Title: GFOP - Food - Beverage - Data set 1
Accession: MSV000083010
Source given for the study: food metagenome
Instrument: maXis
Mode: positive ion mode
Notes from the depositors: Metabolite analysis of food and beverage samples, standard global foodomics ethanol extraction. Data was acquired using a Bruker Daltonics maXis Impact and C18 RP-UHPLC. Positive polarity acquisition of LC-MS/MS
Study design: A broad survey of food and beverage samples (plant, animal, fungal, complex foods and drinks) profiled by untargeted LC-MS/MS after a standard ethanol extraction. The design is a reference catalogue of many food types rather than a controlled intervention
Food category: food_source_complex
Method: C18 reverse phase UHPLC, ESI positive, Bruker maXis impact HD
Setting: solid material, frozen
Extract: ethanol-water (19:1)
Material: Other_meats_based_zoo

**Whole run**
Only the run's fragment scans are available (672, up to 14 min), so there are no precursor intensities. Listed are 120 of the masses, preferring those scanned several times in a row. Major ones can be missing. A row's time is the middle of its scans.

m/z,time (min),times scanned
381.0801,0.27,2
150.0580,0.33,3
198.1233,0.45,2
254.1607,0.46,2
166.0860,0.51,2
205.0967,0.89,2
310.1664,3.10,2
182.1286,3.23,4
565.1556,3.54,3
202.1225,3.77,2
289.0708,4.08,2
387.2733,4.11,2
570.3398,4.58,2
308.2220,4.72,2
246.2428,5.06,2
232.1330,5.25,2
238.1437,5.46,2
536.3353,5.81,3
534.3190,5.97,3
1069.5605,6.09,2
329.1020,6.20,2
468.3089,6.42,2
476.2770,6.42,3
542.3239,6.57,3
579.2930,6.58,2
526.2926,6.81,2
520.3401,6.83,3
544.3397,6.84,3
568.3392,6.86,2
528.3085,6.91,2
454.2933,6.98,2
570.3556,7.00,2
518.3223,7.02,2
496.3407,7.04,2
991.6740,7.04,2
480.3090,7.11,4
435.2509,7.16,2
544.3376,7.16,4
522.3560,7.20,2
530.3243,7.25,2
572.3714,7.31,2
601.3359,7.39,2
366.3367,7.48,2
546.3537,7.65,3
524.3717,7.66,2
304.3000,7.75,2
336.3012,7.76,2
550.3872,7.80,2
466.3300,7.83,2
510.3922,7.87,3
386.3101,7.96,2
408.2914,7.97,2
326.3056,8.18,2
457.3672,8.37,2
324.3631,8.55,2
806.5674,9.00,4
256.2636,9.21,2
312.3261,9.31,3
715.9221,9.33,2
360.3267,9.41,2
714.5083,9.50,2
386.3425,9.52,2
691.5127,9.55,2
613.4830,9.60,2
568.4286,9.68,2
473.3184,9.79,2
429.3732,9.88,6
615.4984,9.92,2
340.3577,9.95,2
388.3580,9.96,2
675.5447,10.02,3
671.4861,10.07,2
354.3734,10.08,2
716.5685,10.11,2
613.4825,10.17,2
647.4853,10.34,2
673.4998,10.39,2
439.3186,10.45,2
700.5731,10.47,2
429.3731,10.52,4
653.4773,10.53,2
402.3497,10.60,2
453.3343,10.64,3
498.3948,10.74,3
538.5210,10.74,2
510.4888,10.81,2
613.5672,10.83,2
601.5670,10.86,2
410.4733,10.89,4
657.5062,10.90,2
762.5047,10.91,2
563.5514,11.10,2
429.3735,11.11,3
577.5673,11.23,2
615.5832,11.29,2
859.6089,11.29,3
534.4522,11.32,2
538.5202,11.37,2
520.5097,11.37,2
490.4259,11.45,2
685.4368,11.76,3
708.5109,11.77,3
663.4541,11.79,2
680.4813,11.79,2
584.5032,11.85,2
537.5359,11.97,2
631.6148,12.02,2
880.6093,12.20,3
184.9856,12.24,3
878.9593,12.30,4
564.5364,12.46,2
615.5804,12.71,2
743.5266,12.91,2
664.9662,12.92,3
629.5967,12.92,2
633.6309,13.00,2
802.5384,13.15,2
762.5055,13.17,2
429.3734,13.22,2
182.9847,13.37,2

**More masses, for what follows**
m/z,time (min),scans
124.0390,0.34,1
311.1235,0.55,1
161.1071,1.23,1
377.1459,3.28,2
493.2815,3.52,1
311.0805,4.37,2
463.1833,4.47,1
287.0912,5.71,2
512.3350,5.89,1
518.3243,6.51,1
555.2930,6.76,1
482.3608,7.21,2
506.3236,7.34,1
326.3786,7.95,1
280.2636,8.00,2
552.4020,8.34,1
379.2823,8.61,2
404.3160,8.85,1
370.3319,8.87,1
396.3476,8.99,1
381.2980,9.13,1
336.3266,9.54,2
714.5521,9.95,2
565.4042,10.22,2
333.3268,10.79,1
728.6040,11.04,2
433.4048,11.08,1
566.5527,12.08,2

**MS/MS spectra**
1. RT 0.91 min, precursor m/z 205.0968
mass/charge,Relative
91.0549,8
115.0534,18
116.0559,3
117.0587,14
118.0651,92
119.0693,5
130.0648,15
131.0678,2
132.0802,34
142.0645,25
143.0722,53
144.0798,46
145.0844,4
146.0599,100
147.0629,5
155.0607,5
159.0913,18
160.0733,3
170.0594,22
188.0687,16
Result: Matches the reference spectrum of Tryptophan. Formula C11H12N2O2, ion [M+H]+, structure NC(Cc1c[nH]c2ccccc12)C(=O)O. Stereochemistry is not determined.
Annotated peaks:
  91.0549: C7H7+
  115.0534: C9H7+
  118.0651: C8H8N+
  130.0648: C9H8N+ indolylmethyl (quinolinium)
  132.0802: C9H10N+
  142.0645: C10H8N+
  143.0722: C10H9N+•
  144.0798: C10H10N+
  146.0599: C9H8NO+
  159.0913: C10H11N2+ tryptophan immonium
  170.0594: C11H8NO+

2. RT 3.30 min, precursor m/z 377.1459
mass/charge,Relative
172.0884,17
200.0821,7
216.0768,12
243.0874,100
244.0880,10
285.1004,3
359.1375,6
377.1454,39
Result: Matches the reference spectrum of Riboflavin. Formula C17H20N4O6, ion [M+H]+, structure Cc1cc2nc3c(O)nc(=O)nc-3n(CC(O)C(O)C(O)CO)c2cc1C. Class: Organoheterocyclic compounds > Pteridines and derivatives.
Annotated peaks:
  172.0884: C12H12O+•
  200.0821: C11H10N3O+
  216.0768: C11H10N3O2+
  243.0874: C12H11N4O2+
  377.1454: C17H21N4O6+ (precursor)

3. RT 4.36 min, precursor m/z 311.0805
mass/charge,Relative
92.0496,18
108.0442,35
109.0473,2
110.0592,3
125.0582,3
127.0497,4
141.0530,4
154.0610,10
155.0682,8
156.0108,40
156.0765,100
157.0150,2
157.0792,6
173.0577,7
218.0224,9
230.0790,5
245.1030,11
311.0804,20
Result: Likely Sulfadimethoxine, COc1cc(NS(=O)(=O)c2ccc(N)cc2)nc(OC)n1 (C12H14N4O4S, [M+H]+). Likely class: Benzene and substituted derivatives.
Chance of each structure for C12H14N4O4S [M+H]+:
  Sulfadimethoxine, COc1cc(NS(=O)(=O)c2ccc(N)cc2)nc(OC)n1: 0.79
  sulphamoprine, COc1cc(OC)nc(NS(=O)(=O)c2ccc(N)cc2)n1: 0.09
  Sulfadoxine, COc1ncnc(NS(=O)(=O)c2ccc(N)cc2)c1OC: 0.05
  other: 0.07
Annotated peaks:
  92.0496: C6H6N+
  108.0442: C6H6NO+
  154.0610: C6H8N3O2+
  156.0108: C6H6NO2S+
  156.0765: C6H10N3O2+
  218.0224: C6H8N3O4S+
  245.1030: C12H13N4O2+
  311.0804: C12H15N4O4S+ (precursor)

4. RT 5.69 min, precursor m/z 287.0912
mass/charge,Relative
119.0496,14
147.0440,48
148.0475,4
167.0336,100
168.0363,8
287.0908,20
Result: Putatively Sakuranetin (C16H14O5, [M+H]+): COc1cc(O)c2c(c1)OC(c1ccc(O)cc1)CC2=O. Compound class: Phenylpropanoids and polyketides / Flavonoids.
Annotated peaks:
  119.0496: C8H7O+
  147.0440: C9H7O2+
  167.0336: C8H7O4+
  287.0908: C16H15O5+ (precursor)

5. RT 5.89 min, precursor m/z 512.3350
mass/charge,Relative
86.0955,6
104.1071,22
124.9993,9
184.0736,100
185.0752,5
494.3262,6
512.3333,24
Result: A weak lead: LPC 16:0;O, C24H50NO8P, [M+H]+.
Annotated peaks:
  86.0955: C5H12N+
  104.1071: C5H14NO+
  124.9993: C2H6O4P+
  184.0736: C5H15NO4P+
  512.3333: C24H51NO8P+ (precursor)

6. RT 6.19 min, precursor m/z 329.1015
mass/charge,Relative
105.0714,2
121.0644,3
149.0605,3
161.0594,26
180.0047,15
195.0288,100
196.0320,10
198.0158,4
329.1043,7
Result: Likely Betagarin, COc1ccccc1C1CC(=O)c2c(cc3c(c2OC)OCO3)O1 (C18H16O6, [M+H]+). Likely class: Flavonoids.
Chance of each structure for C18H16O6 [M+H]+:
  Betagarin, COc1ccccc1C1CC(=O)c2c(cc3c(c2OC)OCO3)O1: 0.74
  other: 0.26
Annotated peaks:
  161.0594: C10H9O2+
  195.0288: C9H7O5+
  329.1043: C18H17O6+ (precursor)

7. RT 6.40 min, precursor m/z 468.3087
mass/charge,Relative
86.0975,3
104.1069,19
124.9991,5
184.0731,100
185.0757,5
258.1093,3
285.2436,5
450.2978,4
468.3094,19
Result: [M+H]+ of LPC 14:0, C22H46NO7P (rule-based lipid annotation).
Annotated peaks:
  104.1069: C5H14NO+
  124.9991: C2H6O4P+
  184.0731: C5H15NO4P+
  450.2978: C22H45NO6P+
  468.3094: C22H47NO7P+ (precursor)

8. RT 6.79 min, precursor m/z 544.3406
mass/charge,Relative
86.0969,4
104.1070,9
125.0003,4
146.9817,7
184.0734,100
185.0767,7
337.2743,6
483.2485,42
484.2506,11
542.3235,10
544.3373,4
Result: Probably LPC 20:4, C28H50NO7P, as [M+H]+.
Annotated peaks:
  104.1070: C5H14NO+
  125.0003: C2H6O4P+
  184.0734: C5H15NO4P+
  337.2743: C21H37O3+
  544.3373: C28H51NO7P+ (precursor)

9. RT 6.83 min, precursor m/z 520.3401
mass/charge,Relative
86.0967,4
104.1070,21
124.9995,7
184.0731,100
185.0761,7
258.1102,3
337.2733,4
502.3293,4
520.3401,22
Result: Fragments are those of a lysophosphatidylcholine. Mass fits LPC 18:2, C26H50NO7P, as [M+H]+. Double-bond position and branching are not determined.
Annotated peaks:
  104.1070: C5H14NO+
  124.9995: C2H6O4P+
  184.0731: C5H15NO4P+
  502.3293: C26H49NO6P+
  520.3401: C26H51NO7P+ (precursor)

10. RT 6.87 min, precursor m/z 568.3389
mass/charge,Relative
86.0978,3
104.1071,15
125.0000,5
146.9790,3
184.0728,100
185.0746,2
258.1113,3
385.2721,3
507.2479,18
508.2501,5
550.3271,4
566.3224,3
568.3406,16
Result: Probably LPC 22:6, C30H50NO7P, as [M+H]+.
Annotated peaks:
  104.1071: C5H14NO+
  125.0000: C2H6O4P+
  184.0728: C5H15NO4P+
  568.3406: C30H51NO7P+ (precursor)

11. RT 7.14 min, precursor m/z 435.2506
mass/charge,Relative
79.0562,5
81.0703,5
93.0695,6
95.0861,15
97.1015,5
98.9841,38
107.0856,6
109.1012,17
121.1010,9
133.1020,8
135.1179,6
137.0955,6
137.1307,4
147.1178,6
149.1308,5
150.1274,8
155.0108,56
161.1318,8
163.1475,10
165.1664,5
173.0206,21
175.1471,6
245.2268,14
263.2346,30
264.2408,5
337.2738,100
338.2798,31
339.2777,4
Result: A weak lead: LPA 18:2, C21H39O7P, [M+H]+.
Annotated peaks:
  81.0703: C6H9+
  93.0695: C7H9+
  95.0861: C7H11+
  97.1015: C7H13+
  98.9841: H4O4P+
  107.0856: C8H11+
  109.1012: C8H13+
  121.1010: C9H13+
  133.1020: C10H13+
  137.0955: C9H13O+
  155.0108: C3H8O5P+
  161.1318: C12H17+
  163.1475: C12H19+
  173.0206: C3H10O6P+
  175.1471: C13H19+
  245.2268: C18H29+
  337.2738: C21H37O3+

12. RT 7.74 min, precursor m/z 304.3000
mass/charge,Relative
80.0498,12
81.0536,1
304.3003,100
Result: Cetylpyridinium, CCCCCCCCCCCCCCCC[n+]1ccccc1 or a close isomer (C21H38N, [M]+). Likely class: Pyridines and derivatives.
Annotated peaks:
  80.0498: C5H6N+
  304.3003: C21H38N+ (precursor)

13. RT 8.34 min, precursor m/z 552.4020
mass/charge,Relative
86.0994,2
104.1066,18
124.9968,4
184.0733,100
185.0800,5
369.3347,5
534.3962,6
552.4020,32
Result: Level 3: LPC 20:0 | C28H58NO7P | [M+H]+. The spectrum gives chain length, not branching or attachment site.
Annotated peaks:
  104.1066: C5H14NO+
  184.0733: C5H15NO4P+
  185.0800: C9H13O4+
  369.3347: C23H45O3+
  552.4020: C28H59NO7P+ (precursor)

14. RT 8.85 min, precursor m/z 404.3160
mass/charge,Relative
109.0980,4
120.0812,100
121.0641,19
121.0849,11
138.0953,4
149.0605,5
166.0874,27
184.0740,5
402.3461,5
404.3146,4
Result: [M+H]+ of C25H41NO3; a weak lead is Phe-C16:0, CCCCCCCCCCCCCCCC(=O)NC(Cc1ccccc1)C(=O)O or something close to it. Likely class: Carboxylic acids and derivatives. This scan alone may not settle the call.
Annotated peaks:
  120.0812: C8H10N+
  121.0641: C8H9O+
  149.0605: C9H9O2+
  404.3146: C25H42NO3+ (precursor)

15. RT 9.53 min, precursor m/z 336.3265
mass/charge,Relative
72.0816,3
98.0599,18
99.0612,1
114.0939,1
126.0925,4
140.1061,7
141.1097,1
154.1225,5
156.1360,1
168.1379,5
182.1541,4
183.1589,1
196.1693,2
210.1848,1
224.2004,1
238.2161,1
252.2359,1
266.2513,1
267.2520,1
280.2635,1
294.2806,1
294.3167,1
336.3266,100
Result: A weak lead: FA 18:1 amide of pyrrolidine, C22H41NO, [M+H]+.
Annotated peaks:
  72.0816: C4H10N+
  98.0599: C5H8NO+
  140.1061: C8H14NO+
  154.1225: C9H16NO+
  168.1379: C10H18NO+
  182.1541: C11H20NO+
  196.1693: C12H22NO+
  210.1848: C13H24NO+
  224.2004: C14H26NO+
  238.2161: C15H28NO+
  280.2635: C18H34NO+
  336.3266: C22H42NO+ (precursor)

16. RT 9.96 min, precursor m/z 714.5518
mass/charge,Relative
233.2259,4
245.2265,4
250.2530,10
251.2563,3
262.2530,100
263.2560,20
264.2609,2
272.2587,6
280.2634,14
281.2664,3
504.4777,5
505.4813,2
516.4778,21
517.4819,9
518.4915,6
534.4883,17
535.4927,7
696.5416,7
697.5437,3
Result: A weak lead: HexCer 34:2;O3, C40H75NO9, [M+H]+.
Annotated peaks:
  233.2259: C17H29+
  250.2530: C17H32N+
  262.2530: C18H32N+
  272.2587: C16H34NO2+
  280.2634: C18H34NO+
  504.4777: C33H62NO2+
  516.4778: C34H62NO2+
  518.4915: C34H64NO2+
  534.4883: C34H64NO3+
  696.5416: C40H74NO8+

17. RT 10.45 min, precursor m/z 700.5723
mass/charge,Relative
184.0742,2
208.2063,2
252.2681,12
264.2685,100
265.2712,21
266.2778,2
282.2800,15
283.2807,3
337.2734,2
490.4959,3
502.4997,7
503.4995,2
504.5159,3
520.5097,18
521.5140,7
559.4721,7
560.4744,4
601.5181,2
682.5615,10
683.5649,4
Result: Lipid: HexCer 18:1;O2/16:0 (C40H77NO8, [M+H]+). Double-bond positions are not determined.
Annotated peaks:
  252.2681: C17H34N+
  264.2685: C18H34N+
  282.2800: C18H36NO+
  502.4997: C34H64NO+
  520.5097: C34H66NO2+
  682.5615: C40H76NO7+

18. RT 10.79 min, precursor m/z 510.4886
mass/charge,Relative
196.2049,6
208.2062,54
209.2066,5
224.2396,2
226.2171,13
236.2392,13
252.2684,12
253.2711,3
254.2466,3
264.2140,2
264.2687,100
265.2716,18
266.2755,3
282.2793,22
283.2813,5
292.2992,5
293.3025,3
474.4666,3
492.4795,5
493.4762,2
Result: Lipid: Cer 32:1;O2 (C32H63NO3, [M+H]+).
Annotated peaks:
  196.2049: C13H26N+
  208.2062: C14H26N+
  226.2171: C14H28NO+
  252.2684: C17H34N+
  264.2687: C18H34N+
  282.2793: C18H36NO+
  292.2992: C20H38N+

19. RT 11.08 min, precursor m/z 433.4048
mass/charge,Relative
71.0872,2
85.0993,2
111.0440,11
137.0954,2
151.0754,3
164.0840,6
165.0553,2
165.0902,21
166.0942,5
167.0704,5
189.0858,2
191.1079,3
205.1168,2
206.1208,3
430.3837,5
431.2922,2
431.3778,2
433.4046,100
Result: [M+H]+ of C29H52O2; a weak lead is 5-Tricosyl-1,3-benzenediol, CCCCCCCCCCCCCCCCCCCCCCCc1cc(O)cc(O)c1 or something close to it. Likely class: Phenols. This scan alone may not settle the call.
Annotated peaks:
  111.0440: C6H7O2+
  137.0954: C9H13O+
  151.0754: C9H11O2+
  165.0902: C10H13O2+
  433.4046: C29H53O2+ (precursor)

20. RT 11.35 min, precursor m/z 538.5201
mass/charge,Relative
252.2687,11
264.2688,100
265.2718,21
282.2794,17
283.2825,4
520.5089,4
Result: Cer 18:1;O2/16:0, C34H67NO3, [M+H]+; ceramide by its class-specific fragments. Double-bond positions are not determined.
Annotated peaks:
  252.2687: C17H34N+
  264.2688: C18H34N+
  282.2794: C18H36NO+

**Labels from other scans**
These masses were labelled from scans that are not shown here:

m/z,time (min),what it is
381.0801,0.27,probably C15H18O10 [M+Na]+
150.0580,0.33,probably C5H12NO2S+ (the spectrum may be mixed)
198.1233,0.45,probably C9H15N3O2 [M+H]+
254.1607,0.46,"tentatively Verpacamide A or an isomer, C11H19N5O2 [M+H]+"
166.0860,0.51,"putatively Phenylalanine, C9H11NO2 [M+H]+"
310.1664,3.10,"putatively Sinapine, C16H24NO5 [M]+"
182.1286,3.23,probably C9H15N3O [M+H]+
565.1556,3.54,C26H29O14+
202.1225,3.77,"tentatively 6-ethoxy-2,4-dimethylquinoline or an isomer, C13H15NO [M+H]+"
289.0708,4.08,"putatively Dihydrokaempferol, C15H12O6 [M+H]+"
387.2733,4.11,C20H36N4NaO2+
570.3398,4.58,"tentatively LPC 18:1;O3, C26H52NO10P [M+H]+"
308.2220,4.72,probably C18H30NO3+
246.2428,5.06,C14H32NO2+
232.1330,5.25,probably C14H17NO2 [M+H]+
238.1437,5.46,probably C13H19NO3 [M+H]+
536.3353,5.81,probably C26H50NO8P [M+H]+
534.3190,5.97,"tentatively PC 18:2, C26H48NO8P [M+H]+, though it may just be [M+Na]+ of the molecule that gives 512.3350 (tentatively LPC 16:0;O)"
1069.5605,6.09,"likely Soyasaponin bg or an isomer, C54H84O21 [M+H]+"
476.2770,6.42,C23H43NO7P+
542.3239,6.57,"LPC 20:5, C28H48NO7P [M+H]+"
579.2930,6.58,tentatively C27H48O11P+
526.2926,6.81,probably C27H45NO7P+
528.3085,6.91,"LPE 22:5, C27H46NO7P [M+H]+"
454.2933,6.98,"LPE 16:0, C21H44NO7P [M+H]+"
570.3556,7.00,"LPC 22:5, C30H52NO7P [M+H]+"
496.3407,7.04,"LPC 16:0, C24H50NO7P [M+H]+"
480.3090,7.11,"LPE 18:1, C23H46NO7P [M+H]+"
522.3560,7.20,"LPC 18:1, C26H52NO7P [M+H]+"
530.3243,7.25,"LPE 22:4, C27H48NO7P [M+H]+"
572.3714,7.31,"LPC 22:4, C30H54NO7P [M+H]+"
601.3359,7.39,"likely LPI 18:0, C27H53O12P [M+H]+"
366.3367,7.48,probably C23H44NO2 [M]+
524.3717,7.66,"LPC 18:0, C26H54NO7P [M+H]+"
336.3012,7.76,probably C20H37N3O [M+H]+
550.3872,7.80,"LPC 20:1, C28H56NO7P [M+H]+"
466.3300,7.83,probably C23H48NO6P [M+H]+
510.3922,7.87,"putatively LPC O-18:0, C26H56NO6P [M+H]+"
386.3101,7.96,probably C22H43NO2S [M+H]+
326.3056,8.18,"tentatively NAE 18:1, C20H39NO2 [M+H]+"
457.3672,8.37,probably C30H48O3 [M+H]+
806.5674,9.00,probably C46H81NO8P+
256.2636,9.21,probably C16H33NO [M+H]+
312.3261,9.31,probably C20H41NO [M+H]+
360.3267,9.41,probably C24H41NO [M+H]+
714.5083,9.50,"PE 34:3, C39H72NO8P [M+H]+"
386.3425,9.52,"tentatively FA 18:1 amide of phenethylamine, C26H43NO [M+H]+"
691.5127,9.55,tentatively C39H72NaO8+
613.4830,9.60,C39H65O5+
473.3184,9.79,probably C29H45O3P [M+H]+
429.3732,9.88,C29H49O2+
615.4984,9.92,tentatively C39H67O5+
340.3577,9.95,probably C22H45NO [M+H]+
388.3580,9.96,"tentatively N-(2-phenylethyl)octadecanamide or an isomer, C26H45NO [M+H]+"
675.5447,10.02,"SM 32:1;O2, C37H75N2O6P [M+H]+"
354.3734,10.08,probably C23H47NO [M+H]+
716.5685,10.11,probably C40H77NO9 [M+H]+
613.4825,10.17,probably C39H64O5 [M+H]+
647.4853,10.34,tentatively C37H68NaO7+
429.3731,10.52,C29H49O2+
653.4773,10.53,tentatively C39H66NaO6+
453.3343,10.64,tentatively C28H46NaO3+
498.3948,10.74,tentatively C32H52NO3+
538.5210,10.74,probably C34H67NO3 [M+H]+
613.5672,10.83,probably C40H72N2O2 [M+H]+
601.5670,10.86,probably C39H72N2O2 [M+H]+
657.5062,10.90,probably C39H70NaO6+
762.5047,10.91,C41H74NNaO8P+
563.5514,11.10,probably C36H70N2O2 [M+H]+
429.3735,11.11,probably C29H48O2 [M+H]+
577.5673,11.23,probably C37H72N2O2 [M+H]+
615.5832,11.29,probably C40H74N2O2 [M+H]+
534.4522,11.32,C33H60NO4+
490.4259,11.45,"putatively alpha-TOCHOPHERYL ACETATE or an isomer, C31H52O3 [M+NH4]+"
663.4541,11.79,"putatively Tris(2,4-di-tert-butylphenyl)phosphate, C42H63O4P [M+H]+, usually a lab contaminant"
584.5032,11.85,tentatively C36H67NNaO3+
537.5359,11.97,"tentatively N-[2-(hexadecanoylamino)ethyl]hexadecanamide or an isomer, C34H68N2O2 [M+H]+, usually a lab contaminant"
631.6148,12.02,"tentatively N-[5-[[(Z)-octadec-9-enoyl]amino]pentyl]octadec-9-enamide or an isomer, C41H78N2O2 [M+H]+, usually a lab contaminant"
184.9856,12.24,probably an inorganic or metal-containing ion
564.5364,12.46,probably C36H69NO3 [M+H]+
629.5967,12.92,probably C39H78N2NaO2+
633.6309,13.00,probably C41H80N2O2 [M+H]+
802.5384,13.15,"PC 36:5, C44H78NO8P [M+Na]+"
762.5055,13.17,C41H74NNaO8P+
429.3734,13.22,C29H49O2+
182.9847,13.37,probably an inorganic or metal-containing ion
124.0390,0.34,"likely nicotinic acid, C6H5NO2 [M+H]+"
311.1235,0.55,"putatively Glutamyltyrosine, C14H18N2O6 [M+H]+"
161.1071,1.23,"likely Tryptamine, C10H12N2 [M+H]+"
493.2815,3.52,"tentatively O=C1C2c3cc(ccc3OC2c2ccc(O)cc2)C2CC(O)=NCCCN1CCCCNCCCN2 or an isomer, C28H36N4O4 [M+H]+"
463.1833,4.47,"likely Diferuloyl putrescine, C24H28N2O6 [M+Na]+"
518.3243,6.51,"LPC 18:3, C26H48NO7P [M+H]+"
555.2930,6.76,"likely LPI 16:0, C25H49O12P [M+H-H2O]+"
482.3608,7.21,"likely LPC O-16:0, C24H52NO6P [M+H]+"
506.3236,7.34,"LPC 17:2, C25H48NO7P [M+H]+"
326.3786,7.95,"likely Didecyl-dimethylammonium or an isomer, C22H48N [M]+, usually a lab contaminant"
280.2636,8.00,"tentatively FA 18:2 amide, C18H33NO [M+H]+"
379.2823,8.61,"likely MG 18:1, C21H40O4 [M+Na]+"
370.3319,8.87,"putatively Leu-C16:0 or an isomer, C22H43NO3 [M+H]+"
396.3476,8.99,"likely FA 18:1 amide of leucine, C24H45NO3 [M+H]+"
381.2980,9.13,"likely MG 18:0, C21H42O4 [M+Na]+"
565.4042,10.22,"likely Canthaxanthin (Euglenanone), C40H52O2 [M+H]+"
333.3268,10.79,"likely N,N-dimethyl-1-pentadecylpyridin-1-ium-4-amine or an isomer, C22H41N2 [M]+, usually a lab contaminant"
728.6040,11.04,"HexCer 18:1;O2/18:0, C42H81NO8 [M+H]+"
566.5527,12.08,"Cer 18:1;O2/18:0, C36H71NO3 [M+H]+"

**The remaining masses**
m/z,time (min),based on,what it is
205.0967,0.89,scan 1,"putatively Tryptophan, C11H12N2O2 [M+H]+"
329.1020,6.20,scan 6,"likely Betagarin, C18H16O6 [M+H]+"
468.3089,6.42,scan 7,"LPC 14:0, C22H46NO7P [M+H]+"
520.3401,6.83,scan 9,"LPC 18:2, C26H50NO7P [M+H]+"
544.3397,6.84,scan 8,"likely LPC 20:4, C28H50NO7P [M+H]+"
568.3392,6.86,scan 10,"likely LPC 22:6, C30H50NO7P [M+H]+"
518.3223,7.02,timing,probably [M+Na]+ of the molecule that gives 496.3407 (LPC 16:0)
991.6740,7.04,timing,probably [2M+H]+ of the molecule that gives 496.3407 (LPC 16:0)
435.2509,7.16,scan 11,"tentatively LPA 18:2, C21H39O7P [M+H]+"
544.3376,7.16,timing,probably [M+Na]+ of the molecule that gives 522.3560 (LPC 18:1)
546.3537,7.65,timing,probably [M+Na]+ of the molecule that gives 524.3717 (LPC 18:0)
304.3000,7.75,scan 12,"Cetylpyridinium or an isomer, C21H38N [M]+, usually a lab contaminant"
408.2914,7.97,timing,probably [M+Na]+ of the molecule that gives 386.3101 (C22H43NO2S)
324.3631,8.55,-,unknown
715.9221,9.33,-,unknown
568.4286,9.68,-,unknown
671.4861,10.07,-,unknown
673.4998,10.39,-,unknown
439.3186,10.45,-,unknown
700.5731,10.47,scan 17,"HexCer 18:1;O2/16:0, C40H77NO8 [M+H]+"
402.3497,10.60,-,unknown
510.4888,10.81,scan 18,"Cer 32:1;O2, C32H63NO3 [M+H]+"
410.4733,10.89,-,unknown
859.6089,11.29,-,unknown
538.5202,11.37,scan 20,"Cer 18:1;O2/16:0, C34H67NO3 [M+H]+"
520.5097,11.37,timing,probably [M+H-H2O]+ of the molecule that gives 538.5202 (Cer 18:1;O2/16:0)
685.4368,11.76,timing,"probably [M+Na]+ of the molecule that gives 663.4541 (putatively Tris(2,4-di-tert-butylphenyl)phosphate), usually a lab contaminant"
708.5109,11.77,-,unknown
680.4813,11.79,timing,"probably [M+NH4]+ of the molecule that gives 663.4541 (putatively Tris(2,4-di-tert-butylphenyl)phosphate), usually a lab contaminant"
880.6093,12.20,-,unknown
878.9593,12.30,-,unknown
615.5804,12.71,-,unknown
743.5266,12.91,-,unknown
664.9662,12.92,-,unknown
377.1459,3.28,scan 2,"putatively Riboflavin, C17H20N4O6 [M+H]+"
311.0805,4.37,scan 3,"likely Sulfadimethoxine, C12H14N4O4S [M+H]+, often an added standard"
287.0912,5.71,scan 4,"putatively Sakuranetin, C16H14O5 [M+H]+"
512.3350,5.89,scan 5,"tentatively LPC 16:0;O, C24H50NO8P [M+H]+"
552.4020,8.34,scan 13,"LPC 20:0, C28H58NO7P [M+H]+"
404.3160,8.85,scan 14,"tentatively Phe-C16:0 or an isomer, C25H41NO3 [M+H]+"
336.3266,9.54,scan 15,"tentatively FA 18:1 amide of pyrrolidine, C22H41NO [M+H]+, usually a lab contaminant"
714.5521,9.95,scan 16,"tentatively HexCer 34:2;O3, C40H75NO9 [M+H]+"
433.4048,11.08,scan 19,"tentatively 5-Tricosyl-1,3-benzenediol or an isomer, C29H52O2 [M+H]+"

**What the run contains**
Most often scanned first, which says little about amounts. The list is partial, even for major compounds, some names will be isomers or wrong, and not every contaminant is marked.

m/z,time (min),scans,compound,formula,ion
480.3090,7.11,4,LPE 18:1,C23H46NO7P,[M+H]+
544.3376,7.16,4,LPC 18:1,C26H52NO7P,probably [M+Na]+
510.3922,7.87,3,putatively LPC O-18:0,C26H56NO6P,[M+H]+
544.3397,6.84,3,likely LPC 20:4,C28H50NO7P,[M+H]+
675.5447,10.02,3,SM 32:1;O2,C37H75N2O6P,[M+H]+
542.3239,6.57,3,LPC 20:5,C28H48NO7P,[M+H]+
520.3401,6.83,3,LPC 18:2,C26H50NO7P,[M+H]+
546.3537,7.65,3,LPC 18:0,C26H54NO7P,probably [M+Na]+
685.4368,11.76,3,"putatively Tris(2,4-di-tert-butylphenyl)phosphate, usually a lab contaminant",C42H63O4P,probably [M+Na]+
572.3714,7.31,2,LPC 22:4,C30H54NO7P,[M+H]+
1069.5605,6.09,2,likely Soyasaponin bg or an isomer,C54H84O21,[M+H]+
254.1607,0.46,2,tentatively Verpacamide A or an isomer,C11H19N5O2,[M+H]+
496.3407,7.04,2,LPC 16:0,C24H50NO7P,[M+H]+
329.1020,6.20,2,likely Betagarin,C18H16O6,[M+H]+
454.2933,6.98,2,LPE 16:0,C21H44NO7P,[M+H]+
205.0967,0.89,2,putatively Tryptophan,C11H12N2O2,[M+H]+
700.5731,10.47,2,HexCer 18:1;O2/16:0,C40H77NO8,[M+H]+
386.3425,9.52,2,tentatively FA 18:1 amide of phenethylamine,C26H43NO,[M+H]+
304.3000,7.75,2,"Cetylpyridinium or an isomer, usually a lab contaminant",C21H38N,[M]+
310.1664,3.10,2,putatively Sinapine,C16H24NO5,[M]+
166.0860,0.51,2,putatively Phenylalanine,C9H11NO2,[M+H]+
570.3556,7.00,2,LPC 22:5,C30H52NO7P,[M+H]+
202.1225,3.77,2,"tentatively 6-ethoxy-2,4-dimethylquinoline or an isomer",C13H15NO,[M+H]+
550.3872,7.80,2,LPC 20:1,C28H56NO7P,[M+H]+
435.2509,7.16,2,tentatively LPA 18:2,C21H39O7P,[M+H]+
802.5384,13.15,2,PC 36:5,C44H78NO8P,[M+Na]+
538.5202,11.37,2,Cer 18:1;O2/16:0,C34H67NO3,[M+H]+
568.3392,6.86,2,likely LPC 22:6,C30H50NO7P,[M+H]+
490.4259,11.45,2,putatively alpha-TOCHOPHERYL ACETATE or an isomer,C31H52O3,[M+NH4]+
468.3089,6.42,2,LPC 14:0,C22H46NO7P,[M+H]+
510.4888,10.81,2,Cer 32:1;O2,C32H63NO3,[M+H]+
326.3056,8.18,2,tentatively NAE 18:1,C20H39NO2,[M+H]+
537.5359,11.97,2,"tentatively N-[2-(hexadecanoylamino)ethyl]hexadecanamide or an isomer, usually a lab contaminant",C34H68N2O2,[M+H]+
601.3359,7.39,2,likely LPI 18:0,C27H53O12P,[M+H]+
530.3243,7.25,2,LPE 22:4,C27H48NO7P,[M+H]+
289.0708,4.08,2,putatively Dihydrokaempferol,C15H12O6,[M+H]+
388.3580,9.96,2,tentatively N-(2-phenylethyl)octadecanamide or an isomer,C26H45NO,[M+H]+
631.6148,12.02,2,"tentatively N-[5-[[(Z)-octadec-9-enoyl]amino]pentyl]octadec-9-enamide or an isomer, usually a lab contaminant",C41H78N2O2,[M+H]+
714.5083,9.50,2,PE 34:3,C39H72NO8P,[M+H]+
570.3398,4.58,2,tentatively LPC 18:1;O3,C26H52NO10P,[M+H]+
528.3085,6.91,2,LPE 22:5,C27H46NO7P,[M+H]+
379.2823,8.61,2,likely MG 18:1,C21H40O4,[M+Na]+
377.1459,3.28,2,putatively Riboflavin,C17H20N4O6,[M+H]+
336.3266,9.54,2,"tentatively FA 18:1 amide of pyrrolidine, usually a lab contaminant",C22H41NO,[M+H]+
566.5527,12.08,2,Cer 18:1;O2/18:0,C36H71NO3,[M+H]+
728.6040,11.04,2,HexCer 18:1;O2/18:0,C42H81NO8,[M+H]+
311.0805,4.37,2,"likely Sulfadimethoxine, often an added standard",C12H14N4O4S,[M+H]+
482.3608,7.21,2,likely LPC O-16:0,C24H52NO6P,[M+H]+
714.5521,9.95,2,tentatively HexCer 34:2;O3,C40H75NO9,[M+H]+
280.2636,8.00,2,tentatively FA 18:2 amide,C18H33NO,[M+H]+
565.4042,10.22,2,likely Canthaxanthin (Euglenanone),C40H52O2,[M+H]+
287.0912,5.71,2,putatively Sakuranetin,C16H14O5,[M+H]+
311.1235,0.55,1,putatively Glutamyltyrosine,C14H18N2O6,[M+H]+
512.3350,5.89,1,tentatively LPC 16:0;O,C24H50NO8P,[M+H]+
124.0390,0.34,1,likely nicotinic acid,C6H5NO2,[M+H]+
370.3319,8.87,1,putatively Leu-C16:0 or an isomer,C22H43NO3,[M+H]+
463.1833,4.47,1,likely Diferuloyl putrescine,C24H28N2O6,[M+Na]+
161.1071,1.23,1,likely Tryptamine,C10H12N2,[M+H]+
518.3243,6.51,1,LPC 18:3,C26H48NO7P,[M+H]+
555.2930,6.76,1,likely LPI 16:0,C25H49O12P,[M+H-H2O]+
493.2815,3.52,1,tentatively O=C1C2c3cc(ccc3OC2c2ccc(O)cc2)C2CC(O)=NCCCN1CCCCNCCCN2 or an isomer,C28H36N4O4,[M+H]+
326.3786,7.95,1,"likely Didecyl-dimethylammonium or an isomer, usually a lab contaminant",C22H48N,[M]+
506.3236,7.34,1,LPC 17:2,C25H48NO7P,[M+H]+
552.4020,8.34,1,LPC 20:0,C28H58NO7P,[M+H]+
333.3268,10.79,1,"likely N,N-dimethyl-1-pentadecylpyridin-1-ium-4-amine or an isomer, usually a lab contaminant",C22H41N2,[M]+
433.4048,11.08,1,"tentatively 5-Tricosyl-1,3-benzenediol or an isomer",C29H52O2,[M+H]+
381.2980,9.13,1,likely MG 18:0,C21H42O4,[M+Na]+
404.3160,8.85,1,tentatively Phe-C16:0 or an isomer,C25H41NO3,[M+H]+
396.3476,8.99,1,likely FA 18:1 amide of leucine,C24H45NO3,[M+H]+